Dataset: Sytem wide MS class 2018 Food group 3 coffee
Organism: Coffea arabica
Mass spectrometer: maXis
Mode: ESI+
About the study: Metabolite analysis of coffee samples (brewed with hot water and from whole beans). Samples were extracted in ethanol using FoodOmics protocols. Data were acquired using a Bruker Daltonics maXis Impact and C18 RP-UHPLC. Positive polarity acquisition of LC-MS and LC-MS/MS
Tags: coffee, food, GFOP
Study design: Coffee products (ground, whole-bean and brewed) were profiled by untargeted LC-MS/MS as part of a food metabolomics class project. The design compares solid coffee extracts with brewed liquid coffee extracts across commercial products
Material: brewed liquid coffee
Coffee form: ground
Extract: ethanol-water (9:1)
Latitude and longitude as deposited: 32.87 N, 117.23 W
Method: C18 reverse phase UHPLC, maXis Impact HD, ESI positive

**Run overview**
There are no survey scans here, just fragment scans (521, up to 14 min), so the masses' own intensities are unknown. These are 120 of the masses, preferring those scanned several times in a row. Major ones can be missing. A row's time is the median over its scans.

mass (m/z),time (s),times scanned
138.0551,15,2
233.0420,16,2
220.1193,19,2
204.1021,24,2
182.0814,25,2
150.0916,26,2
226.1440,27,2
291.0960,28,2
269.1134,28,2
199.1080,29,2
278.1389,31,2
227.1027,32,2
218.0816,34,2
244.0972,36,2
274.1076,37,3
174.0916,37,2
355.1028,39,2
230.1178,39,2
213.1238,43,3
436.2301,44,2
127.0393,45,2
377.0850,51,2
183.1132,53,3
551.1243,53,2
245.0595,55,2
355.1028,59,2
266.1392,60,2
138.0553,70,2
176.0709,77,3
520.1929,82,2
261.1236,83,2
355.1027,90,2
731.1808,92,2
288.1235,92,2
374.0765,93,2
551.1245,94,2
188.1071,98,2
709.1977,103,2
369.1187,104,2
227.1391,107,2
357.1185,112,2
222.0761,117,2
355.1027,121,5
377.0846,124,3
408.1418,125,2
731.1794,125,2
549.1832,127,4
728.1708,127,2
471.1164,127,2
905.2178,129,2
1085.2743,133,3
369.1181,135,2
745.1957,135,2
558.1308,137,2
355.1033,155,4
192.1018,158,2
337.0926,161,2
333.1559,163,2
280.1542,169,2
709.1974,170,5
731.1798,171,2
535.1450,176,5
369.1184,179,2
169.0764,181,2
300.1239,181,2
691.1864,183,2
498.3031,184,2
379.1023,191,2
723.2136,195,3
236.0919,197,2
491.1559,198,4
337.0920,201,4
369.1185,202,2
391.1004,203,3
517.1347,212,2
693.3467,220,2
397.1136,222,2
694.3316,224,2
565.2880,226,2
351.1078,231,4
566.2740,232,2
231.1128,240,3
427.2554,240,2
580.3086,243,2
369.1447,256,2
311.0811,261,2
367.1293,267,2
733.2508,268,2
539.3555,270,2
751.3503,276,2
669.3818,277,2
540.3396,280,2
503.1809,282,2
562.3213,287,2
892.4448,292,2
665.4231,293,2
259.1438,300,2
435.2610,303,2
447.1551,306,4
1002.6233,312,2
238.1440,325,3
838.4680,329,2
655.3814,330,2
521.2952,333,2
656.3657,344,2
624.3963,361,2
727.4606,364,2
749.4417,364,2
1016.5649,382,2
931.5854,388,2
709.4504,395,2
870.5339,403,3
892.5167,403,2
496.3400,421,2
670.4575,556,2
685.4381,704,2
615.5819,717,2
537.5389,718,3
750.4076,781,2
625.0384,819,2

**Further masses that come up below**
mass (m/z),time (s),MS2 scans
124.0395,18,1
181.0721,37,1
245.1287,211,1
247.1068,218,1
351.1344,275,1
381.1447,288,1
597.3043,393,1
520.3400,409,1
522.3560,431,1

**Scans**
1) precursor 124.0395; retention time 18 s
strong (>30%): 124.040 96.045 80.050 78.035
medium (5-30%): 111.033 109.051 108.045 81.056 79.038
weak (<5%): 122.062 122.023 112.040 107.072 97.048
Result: [M+H]+ of C6H5NO2, probably nicotinic acid, O=C(O)c1cccnc1. Class: Pyridines and derivatives. This scan alone may not settle the call.
Fragment ions: 124.040 = C6H6NO2+ (precursor); 111.033 = C5H5NO2+•; 96.045 = C5H6NO+ (CO lost); 80.050 = C5H6N+ (CO2 lost); 78.035 = C5H4N+ (CH2O2 lost)
Possible structures for C6H5NO2 [M+H]+ (probability): nicotinic acid, O=C(O)c1cccnc1 (0.79); 1,4-dihydrofuro[3,4-b]pyrrol-6-one, O=C1OCc2cc[nH]c21 (0.04); other (0.17)

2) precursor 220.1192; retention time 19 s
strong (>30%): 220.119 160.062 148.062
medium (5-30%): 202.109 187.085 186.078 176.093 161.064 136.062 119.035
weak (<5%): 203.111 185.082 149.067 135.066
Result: [M+H]+ of C10H13N5O, probably Zeatin, CC(=CCNc1nc[nH]c2ncnc1-2)CO. Class: Imidazopyrimidines.
Fragment ions: 220.119 = C10H14N5O+ (precursor); 202.109 = C10H12N5+ (H2O lost); 186.078 = C9H8N5+; 176.093 = C8H10N5+ (C2H4O lost); 160.062 = C7H6N5+ (C3H8O lost); 148.062 = C6H6N5+ (*CNc1nc[nH]c2ncnc1-2); 136.062 = C5H6N5+ protonated adenine; 119.035 = C5H3N4+ (*c1nc[nH]c2ncnc1-2)
Possible structures for C10H13N5O [M+H]+ (probability): Zeatin, CC(=CCNc1nc[nH]c2ncnc1-2)CO (0.71); CC1(C)OC1CNc1ncnc2nc[nH]c12 (in silico) (0.03); other (0.26)

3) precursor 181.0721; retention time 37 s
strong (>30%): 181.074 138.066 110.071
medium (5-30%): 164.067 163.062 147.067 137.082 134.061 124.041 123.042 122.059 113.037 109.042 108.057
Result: [M+H]+ of C7H8N4O2, probably Theobromine, Cn1cnc2c1c(=O)[nH]c(=O)n2C. Class: Imidazopyrimidines.
Fragment ions: 181.074 = C7H9N4O2+ (precursor); 163.062 = C7H7N4O+ (H2O lost); 138.066 = C6H8N3O+ (HNCO lost); 137.082 = C6H9N4+ (CO2 lost); 122.059 = C5H6N4+•; 110.071 = C5H8N3+ (C2HNO2 lost); 108.057 = C5H6N3+ (C2H3NO2 lost)
Possible structures for C7H8N4O2 [M+H]+ (probability): Theobromine, Cn1cnc2c1c(=O)[nH]c(=O)n2C (0.86); other (0.14)

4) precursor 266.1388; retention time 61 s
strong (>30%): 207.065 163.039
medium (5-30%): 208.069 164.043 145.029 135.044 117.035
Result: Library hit: Caffeoylcholine; C14H20NO4; [M]+; C[N+](C)(C)CCOC(=O)C=Cc1ccc(O)c(O)c1.
Fragment ions: 207.065 = C11H11O4+ (*CCOC(=O)C=Cc1ccc(O)c(O)c1); 145.029 = C9H5O2+; 135.044 = C8H7O2+ (*C=Cc1ccc(O)c(O)c1); 117.035 = C8H5O+ (C6H15NO3 lost)

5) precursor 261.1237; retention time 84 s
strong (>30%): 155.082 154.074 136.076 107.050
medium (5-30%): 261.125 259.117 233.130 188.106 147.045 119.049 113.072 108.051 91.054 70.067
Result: Neutral formula C14H16N2O3 ([M+H]+); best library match cyclo(tyrosyl-prolyl), SMILES O=C1C(Cc2ccc(O)cc2)N=C(O)C2CCCN12. Compound class: Organic acids and derivatives > Carboxylic acids and derivatives.
Fragment ions: 261.125 = C14H17N2O3+ (precursor); 233.130 = C13H17N2O2+ (CO lost); 188.106 = C12H14NO+ (C2H3NO2 lost); 155.082 = C7H11N2O2+ (*C1N=C(O)C2CCCN2C1=O); 154.074 = C7H10N2O2+•; 136.076 = C8H10NO+ tyrosine immonium; 119.049 = C8H7O+ (C6H10N2O2 lost); 107.050 = C7H7O+ hydroxybenzyl; 91.054 = C7H7+ benzyl/tropylium

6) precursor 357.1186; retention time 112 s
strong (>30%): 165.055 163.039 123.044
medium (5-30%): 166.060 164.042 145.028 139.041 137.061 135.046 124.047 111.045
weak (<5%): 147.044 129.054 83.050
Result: [M+H]+ of C16H20O9; a weak lead is O=C(CCc1ccc(O)c(O)c1)OC1CC(O)(C(=O)O)CC(O)C1O or something close to it. Class: Organooxygen compounds.
Fragment ions: 165.055 = C9H9O3+ (C7H12O6 lost); 145.028 = C9H5O2+; 137.061 = C8H9O2+; 123.044 = C7H7O2+; 111.045 = C6H7O2+
Possible structures for C16H20O9 [M+H]+ (probability): O=C(CCc1ccc(O)c(O)c1)OC1CC(O)(C(=O)O)CC(O)C1O (0.36); O=C(CCc1ccc(O)c(O)c1)OC1C(O)CC(O)(C(=O)O)CC1O (in silico) (0.03); other (0.61)

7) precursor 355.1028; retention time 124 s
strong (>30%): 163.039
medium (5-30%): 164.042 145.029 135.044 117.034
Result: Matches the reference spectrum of Chlorogenic Acid. Formula C16H18O9, ion [M+H]+, structure O=C(C=Cc1ccc(O)c(O)c1)OC1CC(O)(C(=O)O)CC(O)C1O. The isomer Cryptochlorogenic acid (O=C(C=Cc1ccc(O)c(O)c1)OC1C(O)CC(O)(C(=O)O)CC1O) fits about as well. Compound class: Organic oxygen compounds / Organooxygen compounds.
Fragment ions: 145.029 = C9H5O2+; 135.044 = C8H7O2+; 117.034 = C8H5O+

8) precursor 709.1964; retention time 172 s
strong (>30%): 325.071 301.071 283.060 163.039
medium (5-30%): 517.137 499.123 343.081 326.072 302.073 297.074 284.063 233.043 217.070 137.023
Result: Ion C32H37O18+, likely [M+H]+ of C32H36O18; structure open.
Fragment ions: 343.081 = C18H15O7+; 325.071 = C18H13O6+; 301.071 = C16H13O6+; 283.060 = C16H11O5+; 137.023 = C7H5O3+

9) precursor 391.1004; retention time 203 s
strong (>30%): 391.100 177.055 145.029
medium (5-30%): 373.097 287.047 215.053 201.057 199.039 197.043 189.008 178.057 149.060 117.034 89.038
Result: Tentatively 3-O-Feruloylquinic acid, COc1cc(C=CC(=O)OC2CC(O)(C(=O)O)CC(O)C2O)ccc1O (C17H20O9, [M+Na]+). Class: Organooxygen compounds.
Fragment ions: 391.100 = C17H20NaO9+ (precursor); 215.053 = C7H12NaO6+ (C10H8O3 lost); 199.039 = C12H7O3+; 197.043 = C7H10NaO5+ (C10H10O4 lost); 177.055 = C10H9O3+; 149.060 = C9H9O2+; 145.029 = C9H5O2+; 117.034 = C8H5O+; 89.038 = C7H5+
Possible structures for C17H20O9 [M+Na]+ (probability): 3-O-Feruloylquinic acid, COc1cc(C=CC(=O)OC2CC(O)(C(=O)O)CC(O)C2O)ccc1O (0.67); 4-Feruloylquinic acid, COc1cc(C=CC(=O)OC2C(O)CC(O)(C(=O)O)CC2O)ccc1O (0.09); other (0.24)

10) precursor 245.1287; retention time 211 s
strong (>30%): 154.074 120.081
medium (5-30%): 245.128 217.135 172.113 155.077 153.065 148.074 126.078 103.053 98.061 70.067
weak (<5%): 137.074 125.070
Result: Likely cyclo(L-Phe-D-Pro), O=C1NC(Cc2ccccc2)C(=O)N2CCCC12 or a close isomer (C14H16N2O2, [M+H]+). Class: Carboxylic acids and derivatives.
Fragment ions: 245.128 = C14H17N2O2+ (precursor); 172.113 = C12H14N+ (C2H3NO2 lost); 154.074 = C7H10N2O2+•; 120.081 = C8H10N+ (C6H7NO2 lost); 98.061 = C5H8NO+ (C9H9NO lost)

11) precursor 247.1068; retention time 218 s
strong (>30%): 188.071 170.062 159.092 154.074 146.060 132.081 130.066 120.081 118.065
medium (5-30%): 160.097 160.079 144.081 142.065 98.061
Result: [M+H]+ of C13H14N2O3: N-Acetyltryptophan, CC(=O)NC(Cc1c[nH]c2ccccc12)C(=O)O. Class: Carboxylic acids and derivatives.
Fragment ions: 188.071 = C11H10NO2+ (*C(Cc1c[nH]c2ccccc12)C(=O)O); 159.092 = C10H11N2+ tryptophan immonium; 154.074 = C7H10N2O2+•; 146.060 = C9H8NO+ (C4H7NO2 lost); 144.081 = C10H10N+ (C3H5NO3 lost); 142.065 = C10H8N+ (C3H7NO3 lost); 132.081 = C9H10N+ (*Cc1c[nH]c2ccccc12); 130.066 = C9H8N+ indolylmethyl (quinolinium); 120.081 = C8H10N+ (C5H5NO3 lost); 118.065 = C8H8N+ (*c1c[nH]c2ccccc12); 98.061 = C5H8NO+ (C8H7NO2 lost)
Possible structures for C13H14N2O3 [M+H]+ (probability): N-Acetyltryptophan, CC(=O)NC(Cc1c[nH]c2ccccc12)C(=O)O (0.95); other (0.05)

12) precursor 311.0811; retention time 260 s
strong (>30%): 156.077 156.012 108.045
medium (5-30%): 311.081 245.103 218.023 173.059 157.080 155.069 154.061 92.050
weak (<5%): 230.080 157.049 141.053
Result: [M+H]+ of C12H14N4O4S, probably Sulfadimethoxine, COc1cc(NS(=O)(=O)c2ccc(N)cc2)nc(OC)n1. Class: Benzene and substituted derivatives.
Fragment ions: 311.081 = C12H15N4O4S+ (precursor); 245.103 = C12H13N4O2+ (H2O2S lost); 218.023 = C6H8N3O4S+ (*S(=O)(=O)Nc1cc(OC)nc(OC)n1); 156.077 = C6H10N3O2+ (*Nc1cc(OC)nc(OC)n1); 156.012 = C6H6NO2S+ (*S(=O)(=O)c1ccc(N)cc1); 154.061 = C6H8N3O2+ (*Nc1cc(OC)nc(OC)n1); 108.045 = C6H6NO+; 92.050 = C6H6N+ (*c1ccc(N)cc1)
Possible structures for C12H14N4O4S [M+H]+ (probability): Sulfadimethoxine, COc1cc(NS(=O)(=O)c2ccc(N)cc2)nc(OC)n1 (0.79); sulphamoprine, COc1cc(OC)nc(NS(=O)(=O)c2ccc(N)cc2)n1 (0.09); Sulfadoxine, COc1ncnc(NS(=O)(=O)c2ccc(N)cc2)c1OC (0.05); other (0.07)

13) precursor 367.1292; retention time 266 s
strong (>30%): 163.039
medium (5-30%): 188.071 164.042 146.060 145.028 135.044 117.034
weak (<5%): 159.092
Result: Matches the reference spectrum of N-Caffeoyltryptophan. Formula C20H18N2O5, ion [M+H]+, structure O=C(C=Cc1ccc(O)c(O)c1)NC(Cc1c[nH]c2ccccc12)C(=O)O. Compound class: Organic acids and derivatives > Carboxylic acids and derivatives.
Fragment ions: 188.071 = C11H10NO2+ (*C(Cc1c[nH]c2ccccc12)C(=O)O); 159.092 = C10H11N2+ tryptophan immonium; 146.060 = C9H8NO+; 145.028 = C9H5O2+; 135.044 = C8H7O2+ (*C=Cc1ccc(O)c(O)c1); 117.034 = C8H5O+

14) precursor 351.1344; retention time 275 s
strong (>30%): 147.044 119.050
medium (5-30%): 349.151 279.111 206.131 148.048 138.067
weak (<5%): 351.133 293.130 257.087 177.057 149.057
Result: [M+H]+ of C20H18N2O4; a weak lead is O=C(C=Cc1ccc(O)cc1)NC(Cc1c[nH]c2ccccc12)C(=O)O or something close to it.
Fragment ions: 351.133 = C20H19N2O4+ (precursor); 293.130 = C18H17N2O2+ (C2H2O2 lost); 147.044 = C9H7O2+; 119.050 = C8H7O+
Possible structures for C20H18N2O4 [M+H]+ (probability): O=C(C=Cc1ccc(O)cc1)NC(Cc1c[nH]c2ccccc12)C(=O)O (0.35); NC(Cc1c[nH]c2ccccc12)C(=O)OC(=O)C=Cc1ccc(O)cc1 (0.05); other (0.60)

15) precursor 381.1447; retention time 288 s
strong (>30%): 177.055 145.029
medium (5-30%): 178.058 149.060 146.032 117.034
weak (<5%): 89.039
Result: Likely COc1cc(C=CC(=O)NC(Cc2c[nH]c3ccccc23)C(=O)O)ccc1O or a close isomer (C21H20N2O5, [M+H]+).
Fragment ions: 177.055 = C10H9O3+; 149.060 = C9H9O2+; 145.029 = C9H5O2+; 117.034 = C8H5O+
Possible structures for C21H20N2O5 [M+H]+ (probability): COc1cc(C=CC(=O)NC(Cc2c[nH]c3ccccc23)C(=O)O)ccc1O (0.45); COc1cc(C=CC(=O)OC(=O)C(N)Cc2c[nH]c3ccccc23)ccc1O (in silico) (0.05); other (0.50)

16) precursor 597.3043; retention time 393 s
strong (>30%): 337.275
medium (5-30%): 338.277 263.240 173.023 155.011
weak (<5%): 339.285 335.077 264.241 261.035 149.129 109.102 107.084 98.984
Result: Tentatively the lipid LPI 18:2 (C27H49O12P, [M+H]+). This scan alone may not settle the call.
Fragment ions: 337.275 = C21H37O3+; 155.011 = C3H8O5P+; 109.102 = C8H13+

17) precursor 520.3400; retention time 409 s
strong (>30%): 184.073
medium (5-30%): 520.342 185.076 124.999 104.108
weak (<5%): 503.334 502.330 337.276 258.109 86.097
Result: [M+H]+ of LPC 18:2, C26H50NO7P (rule-based lipid annotation).
Fragment ions: 520.342 = C26H51NO7P+ (precursor); 502.330 = C26H49NO6P+ (H2O lost); 184.073 = C5H15NO4P+; 124.999 = C2H6O4P+; 104.108 = C5H14NO+

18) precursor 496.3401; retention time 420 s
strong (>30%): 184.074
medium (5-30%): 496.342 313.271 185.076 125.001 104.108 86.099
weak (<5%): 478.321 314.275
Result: LPC 16:0, C24H50NO7P, [M+H]+; lysophosphatidylcholine by its class-specific fragments.
Fragment ions: 496.342 = C24H51NO7P+ (precursor); 184.074 = C5H15NO4P+; 125.001 = C2H6O4P+

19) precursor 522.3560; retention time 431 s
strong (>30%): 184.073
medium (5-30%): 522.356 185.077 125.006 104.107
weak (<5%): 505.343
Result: Fragments are those of a lysophosphatidylcholine. Mass fits LPC 18:1, C26H52NO7P, as [M+H]+.
Fragment ions: 522.356 = C26H53NO7P+ (precursor); 184.073 = C5H15NO4P+; 104.107 = C5H14NO+

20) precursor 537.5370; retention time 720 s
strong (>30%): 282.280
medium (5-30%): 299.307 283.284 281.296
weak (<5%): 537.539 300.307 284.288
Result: [M+H]+ of C34H68N2O2; a weak lead is N-[2-(hexadecanoylamino)ethyl]hexadecanamide, CCCCCCCCCCCCCCCC(=O)NCCNC(=O)CCCCCCCCCCCCCCC or something close to it. Class: Fatty Acyls.
Fragment ions: 537.539 = C34H69N2O2+ (precursor); 282.280 = C18H36NO+; 281.296 = C18H37N2+

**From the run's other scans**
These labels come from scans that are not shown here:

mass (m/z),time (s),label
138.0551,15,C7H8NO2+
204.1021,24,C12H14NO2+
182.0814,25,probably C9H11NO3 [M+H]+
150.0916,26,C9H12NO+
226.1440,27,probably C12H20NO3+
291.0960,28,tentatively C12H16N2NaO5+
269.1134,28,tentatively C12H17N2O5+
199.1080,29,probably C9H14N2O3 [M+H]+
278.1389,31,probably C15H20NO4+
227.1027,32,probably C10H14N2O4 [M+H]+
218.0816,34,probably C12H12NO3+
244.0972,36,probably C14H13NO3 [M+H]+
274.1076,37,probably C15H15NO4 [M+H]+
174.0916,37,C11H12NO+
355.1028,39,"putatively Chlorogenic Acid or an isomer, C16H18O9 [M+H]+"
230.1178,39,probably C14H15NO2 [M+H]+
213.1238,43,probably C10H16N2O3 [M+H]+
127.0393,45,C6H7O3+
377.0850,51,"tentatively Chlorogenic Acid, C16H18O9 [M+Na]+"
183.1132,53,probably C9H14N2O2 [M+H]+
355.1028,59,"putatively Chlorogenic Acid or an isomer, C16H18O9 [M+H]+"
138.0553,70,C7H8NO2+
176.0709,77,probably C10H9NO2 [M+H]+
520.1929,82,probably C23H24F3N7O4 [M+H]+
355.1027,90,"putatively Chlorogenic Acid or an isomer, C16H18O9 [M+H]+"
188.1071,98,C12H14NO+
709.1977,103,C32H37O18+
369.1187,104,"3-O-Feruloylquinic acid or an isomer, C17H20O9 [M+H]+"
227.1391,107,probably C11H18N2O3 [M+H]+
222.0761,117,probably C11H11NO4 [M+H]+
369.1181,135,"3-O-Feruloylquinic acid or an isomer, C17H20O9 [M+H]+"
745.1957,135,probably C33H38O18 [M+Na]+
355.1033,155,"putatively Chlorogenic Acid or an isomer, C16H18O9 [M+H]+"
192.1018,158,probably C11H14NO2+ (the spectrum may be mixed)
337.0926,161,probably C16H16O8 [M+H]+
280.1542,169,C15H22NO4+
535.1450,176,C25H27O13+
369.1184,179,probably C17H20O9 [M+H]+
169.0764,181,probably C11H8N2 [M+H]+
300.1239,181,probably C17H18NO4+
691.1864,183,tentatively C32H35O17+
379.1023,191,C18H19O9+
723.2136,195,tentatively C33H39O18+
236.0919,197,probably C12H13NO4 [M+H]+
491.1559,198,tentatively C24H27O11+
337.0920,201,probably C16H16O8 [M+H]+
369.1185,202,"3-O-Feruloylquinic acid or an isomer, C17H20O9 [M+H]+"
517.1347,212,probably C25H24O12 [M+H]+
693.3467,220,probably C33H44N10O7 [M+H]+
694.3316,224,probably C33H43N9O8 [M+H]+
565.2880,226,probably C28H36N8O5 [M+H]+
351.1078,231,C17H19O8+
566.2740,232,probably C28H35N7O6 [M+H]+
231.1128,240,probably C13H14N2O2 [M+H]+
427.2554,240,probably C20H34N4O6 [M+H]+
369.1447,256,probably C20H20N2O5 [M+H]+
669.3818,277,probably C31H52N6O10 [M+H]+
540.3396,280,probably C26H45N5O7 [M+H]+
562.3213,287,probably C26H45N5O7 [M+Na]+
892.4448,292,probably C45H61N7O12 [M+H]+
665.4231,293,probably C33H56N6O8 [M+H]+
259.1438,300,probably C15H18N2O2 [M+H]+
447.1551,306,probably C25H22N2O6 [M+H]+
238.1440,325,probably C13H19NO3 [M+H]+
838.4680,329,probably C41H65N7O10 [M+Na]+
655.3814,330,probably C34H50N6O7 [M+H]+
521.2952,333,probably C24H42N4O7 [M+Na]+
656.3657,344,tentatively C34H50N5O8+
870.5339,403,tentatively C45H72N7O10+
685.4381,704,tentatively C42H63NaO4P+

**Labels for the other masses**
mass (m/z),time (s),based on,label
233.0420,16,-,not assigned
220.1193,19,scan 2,"likely Zeatin, C10H13N5O [M+H]+"
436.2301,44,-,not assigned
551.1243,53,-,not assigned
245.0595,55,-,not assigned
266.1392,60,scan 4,"putatively Caffeoylcholine, C14H20NO4 [M]+"
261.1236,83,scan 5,"putatively cyclo(tyrosyl-prolyl), C14H16N2O3 [M+H]+"
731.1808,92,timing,probably [2M+Na]+ of the molecule that gives 355.1027 (putatively Chlorogenic Acid or an isomer)
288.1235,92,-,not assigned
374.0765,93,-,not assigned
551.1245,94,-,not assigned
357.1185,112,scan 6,"tentatively O=C(CCc1ccc(O)c(O)c1)OC1CC(O)(C(=O)O)CC(O)C1O or an isomer, C16H20O9 [M+H]+"
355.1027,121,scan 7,"putatively Chlorogenic Acid or an isomer, C16H18O9 [M+H]+"
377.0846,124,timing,probably [M+Na]+ of the molecule that gives 355.1027 (putatively Chlorogenic Acid or an isomer)
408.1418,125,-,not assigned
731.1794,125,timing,probably [2M+Na]+ of the molecule that gives 355.1027 (putatively Chlorogenic Acid or an isomer)
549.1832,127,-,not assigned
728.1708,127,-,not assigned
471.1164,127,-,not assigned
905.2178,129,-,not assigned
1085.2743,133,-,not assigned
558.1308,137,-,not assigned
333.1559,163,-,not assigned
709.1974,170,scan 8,probably C32H36O18 [M+H]+
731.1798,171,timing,probably [M+Na]+ of the molecule that gives 709.1974 (C32H36O18)
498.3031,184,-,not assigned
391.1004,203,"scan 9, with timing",probably [M+Na]+ of the molecule that gives 369.1185 (3-O-Feruloylquinic acid or an isomer)
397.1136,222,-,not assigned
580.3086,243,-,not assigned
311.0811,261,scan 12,"likely Sulfadimethoxine, C12H14N4O4S [M+H]+, often an added standard"
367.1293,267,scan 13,"putatively N-Caffeoyltryptophan, C20H18N2O5 [M+H]+"
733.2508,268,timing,probably [2M+H]+ of the molecule that gives 367.1293 (putatively N-Caffeoyltryptophan)
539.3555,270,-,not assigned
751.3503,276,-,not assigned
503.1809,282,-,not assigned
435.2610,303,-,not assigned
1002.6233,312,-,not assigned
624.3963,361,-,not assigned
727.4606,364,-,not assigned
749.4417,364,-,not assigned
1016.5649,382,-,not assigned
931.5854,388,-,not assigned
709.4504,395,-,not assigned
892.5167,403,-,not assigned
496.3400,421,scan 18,"LPC 16:0, C24H50NO7P [M+H]+"
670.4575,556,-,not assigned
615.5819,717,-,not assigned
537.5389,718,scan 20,"tentatively N-[2-(hexadecanoylamino)ethyl]hexadecanamide or an isomer, C34H68N2O2 [M+H]+, usually a lab contaminant"
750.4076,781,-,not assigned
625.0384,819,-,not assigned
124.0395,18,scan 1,"likely nicotinic acid, C6H5NO2 [M+H]+"
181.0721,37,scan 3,"likely Theobromine, C7H8N4O2 [M+H]+"
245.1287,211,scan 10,"likely cyclo(L-Phe-D-Pro) or an isomer, C14H16N2O2 [M+H]+"
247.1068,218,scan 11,"N-Acetyltryptophan, C13H14N2O3 [M+H]+"
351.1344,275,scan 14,"tentatively O=C(C=Cc1ccc(O)cc1)NC(Cc1c[nH]c2ccccc12)C(=O)O or an isomer, C20H18N2O4 [M+H]+"
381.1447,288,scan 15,"likely COc1cc(C=CC(=O)NC(Cc2c[nH]c3ccccc23)C(=O)O)ccc1O or an isomer, C21H20N2O5 [M+H]+"
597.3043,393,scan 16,"tentatively LPI 18:2, C27H49O12P [M+H]+"
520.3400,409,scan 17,"LPC 18:2, C26H50NO7P [M+H]+"
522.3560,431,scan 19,"LPC 18:1, C26H52NO7P [M+H]+"

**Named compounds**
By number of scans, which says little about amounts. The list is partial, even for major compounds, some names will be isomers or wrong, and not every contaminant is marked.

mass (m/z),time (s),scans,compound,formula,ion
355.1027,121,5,putatively Chlorogenic Acid or an isomer,C16H18O9,[M+H]+
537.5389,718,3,"tentatively N-[2-(hexadecanoylamino)ethyl]hexadecanamide or an isomer, usually a lab contaminant",C34H68N2O2,[M+H]+
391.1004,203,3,3-O-Feruloylquinic acid or an isomer,C17H20O9,probably [M+Na]+
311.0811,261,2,"likely Sulfadimethoxine, often an added standard",C12H14N4O4S,[M+H]+
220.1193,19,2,likely Zeatin,C10H13N5O,[M+H]+
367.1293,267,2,putatively N-Caffeoyltryptophan,C20H18N2O5,[M+H]+
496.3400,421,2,LPC 16:0,C24H50NO7P,[M+H]+
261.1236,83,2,putatively cyclo(tyrosyl-prolyl),C14H16N2O3,[M+H]+
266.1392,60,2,putatively Caffeoylcholine,C14H20NO4,[M]+
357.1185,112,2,tentatively O=C(CCc1ccc(O)c(O)c1)OC1CC(O)(C(=O)O)CC(O)C1O or an isomer,C16H20O9,[M+H]+
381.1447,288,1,likely COc1cc(C=CC(=O)NC(Cc2c[nH]c3ccccc23)C(=O)O)ccc1O or an isomer,C21H20N2O5,[M+H]+
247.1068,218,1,N-Acetyltryptophan,C13H14N2O3,[M+H]+
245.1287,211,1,likely cyclo(L-Phe-D-Pro) or an isomer,C14H16N2O2,[M+H]+
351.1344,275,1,tentatively O=C(C=Cc1ccc(O)cc1)NC(Cc1c[nH]c2ccccc12)C(=O)O or an isomer,C20H18N2O4,[M+H]+
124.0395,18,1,likely nicotinic acid,C6H5NO2,[M+H]+
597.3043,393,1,tentatively LPI 18:2,C27H49O12P,[M+H]+
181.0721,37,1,likely Theobromine,C7H8N4O2,[M+H]+
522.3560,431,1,LPC 18:1,C26H52NO7P,[M+H]+
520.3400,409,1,LPC 18:2,C26H50NO7P,[M+H]+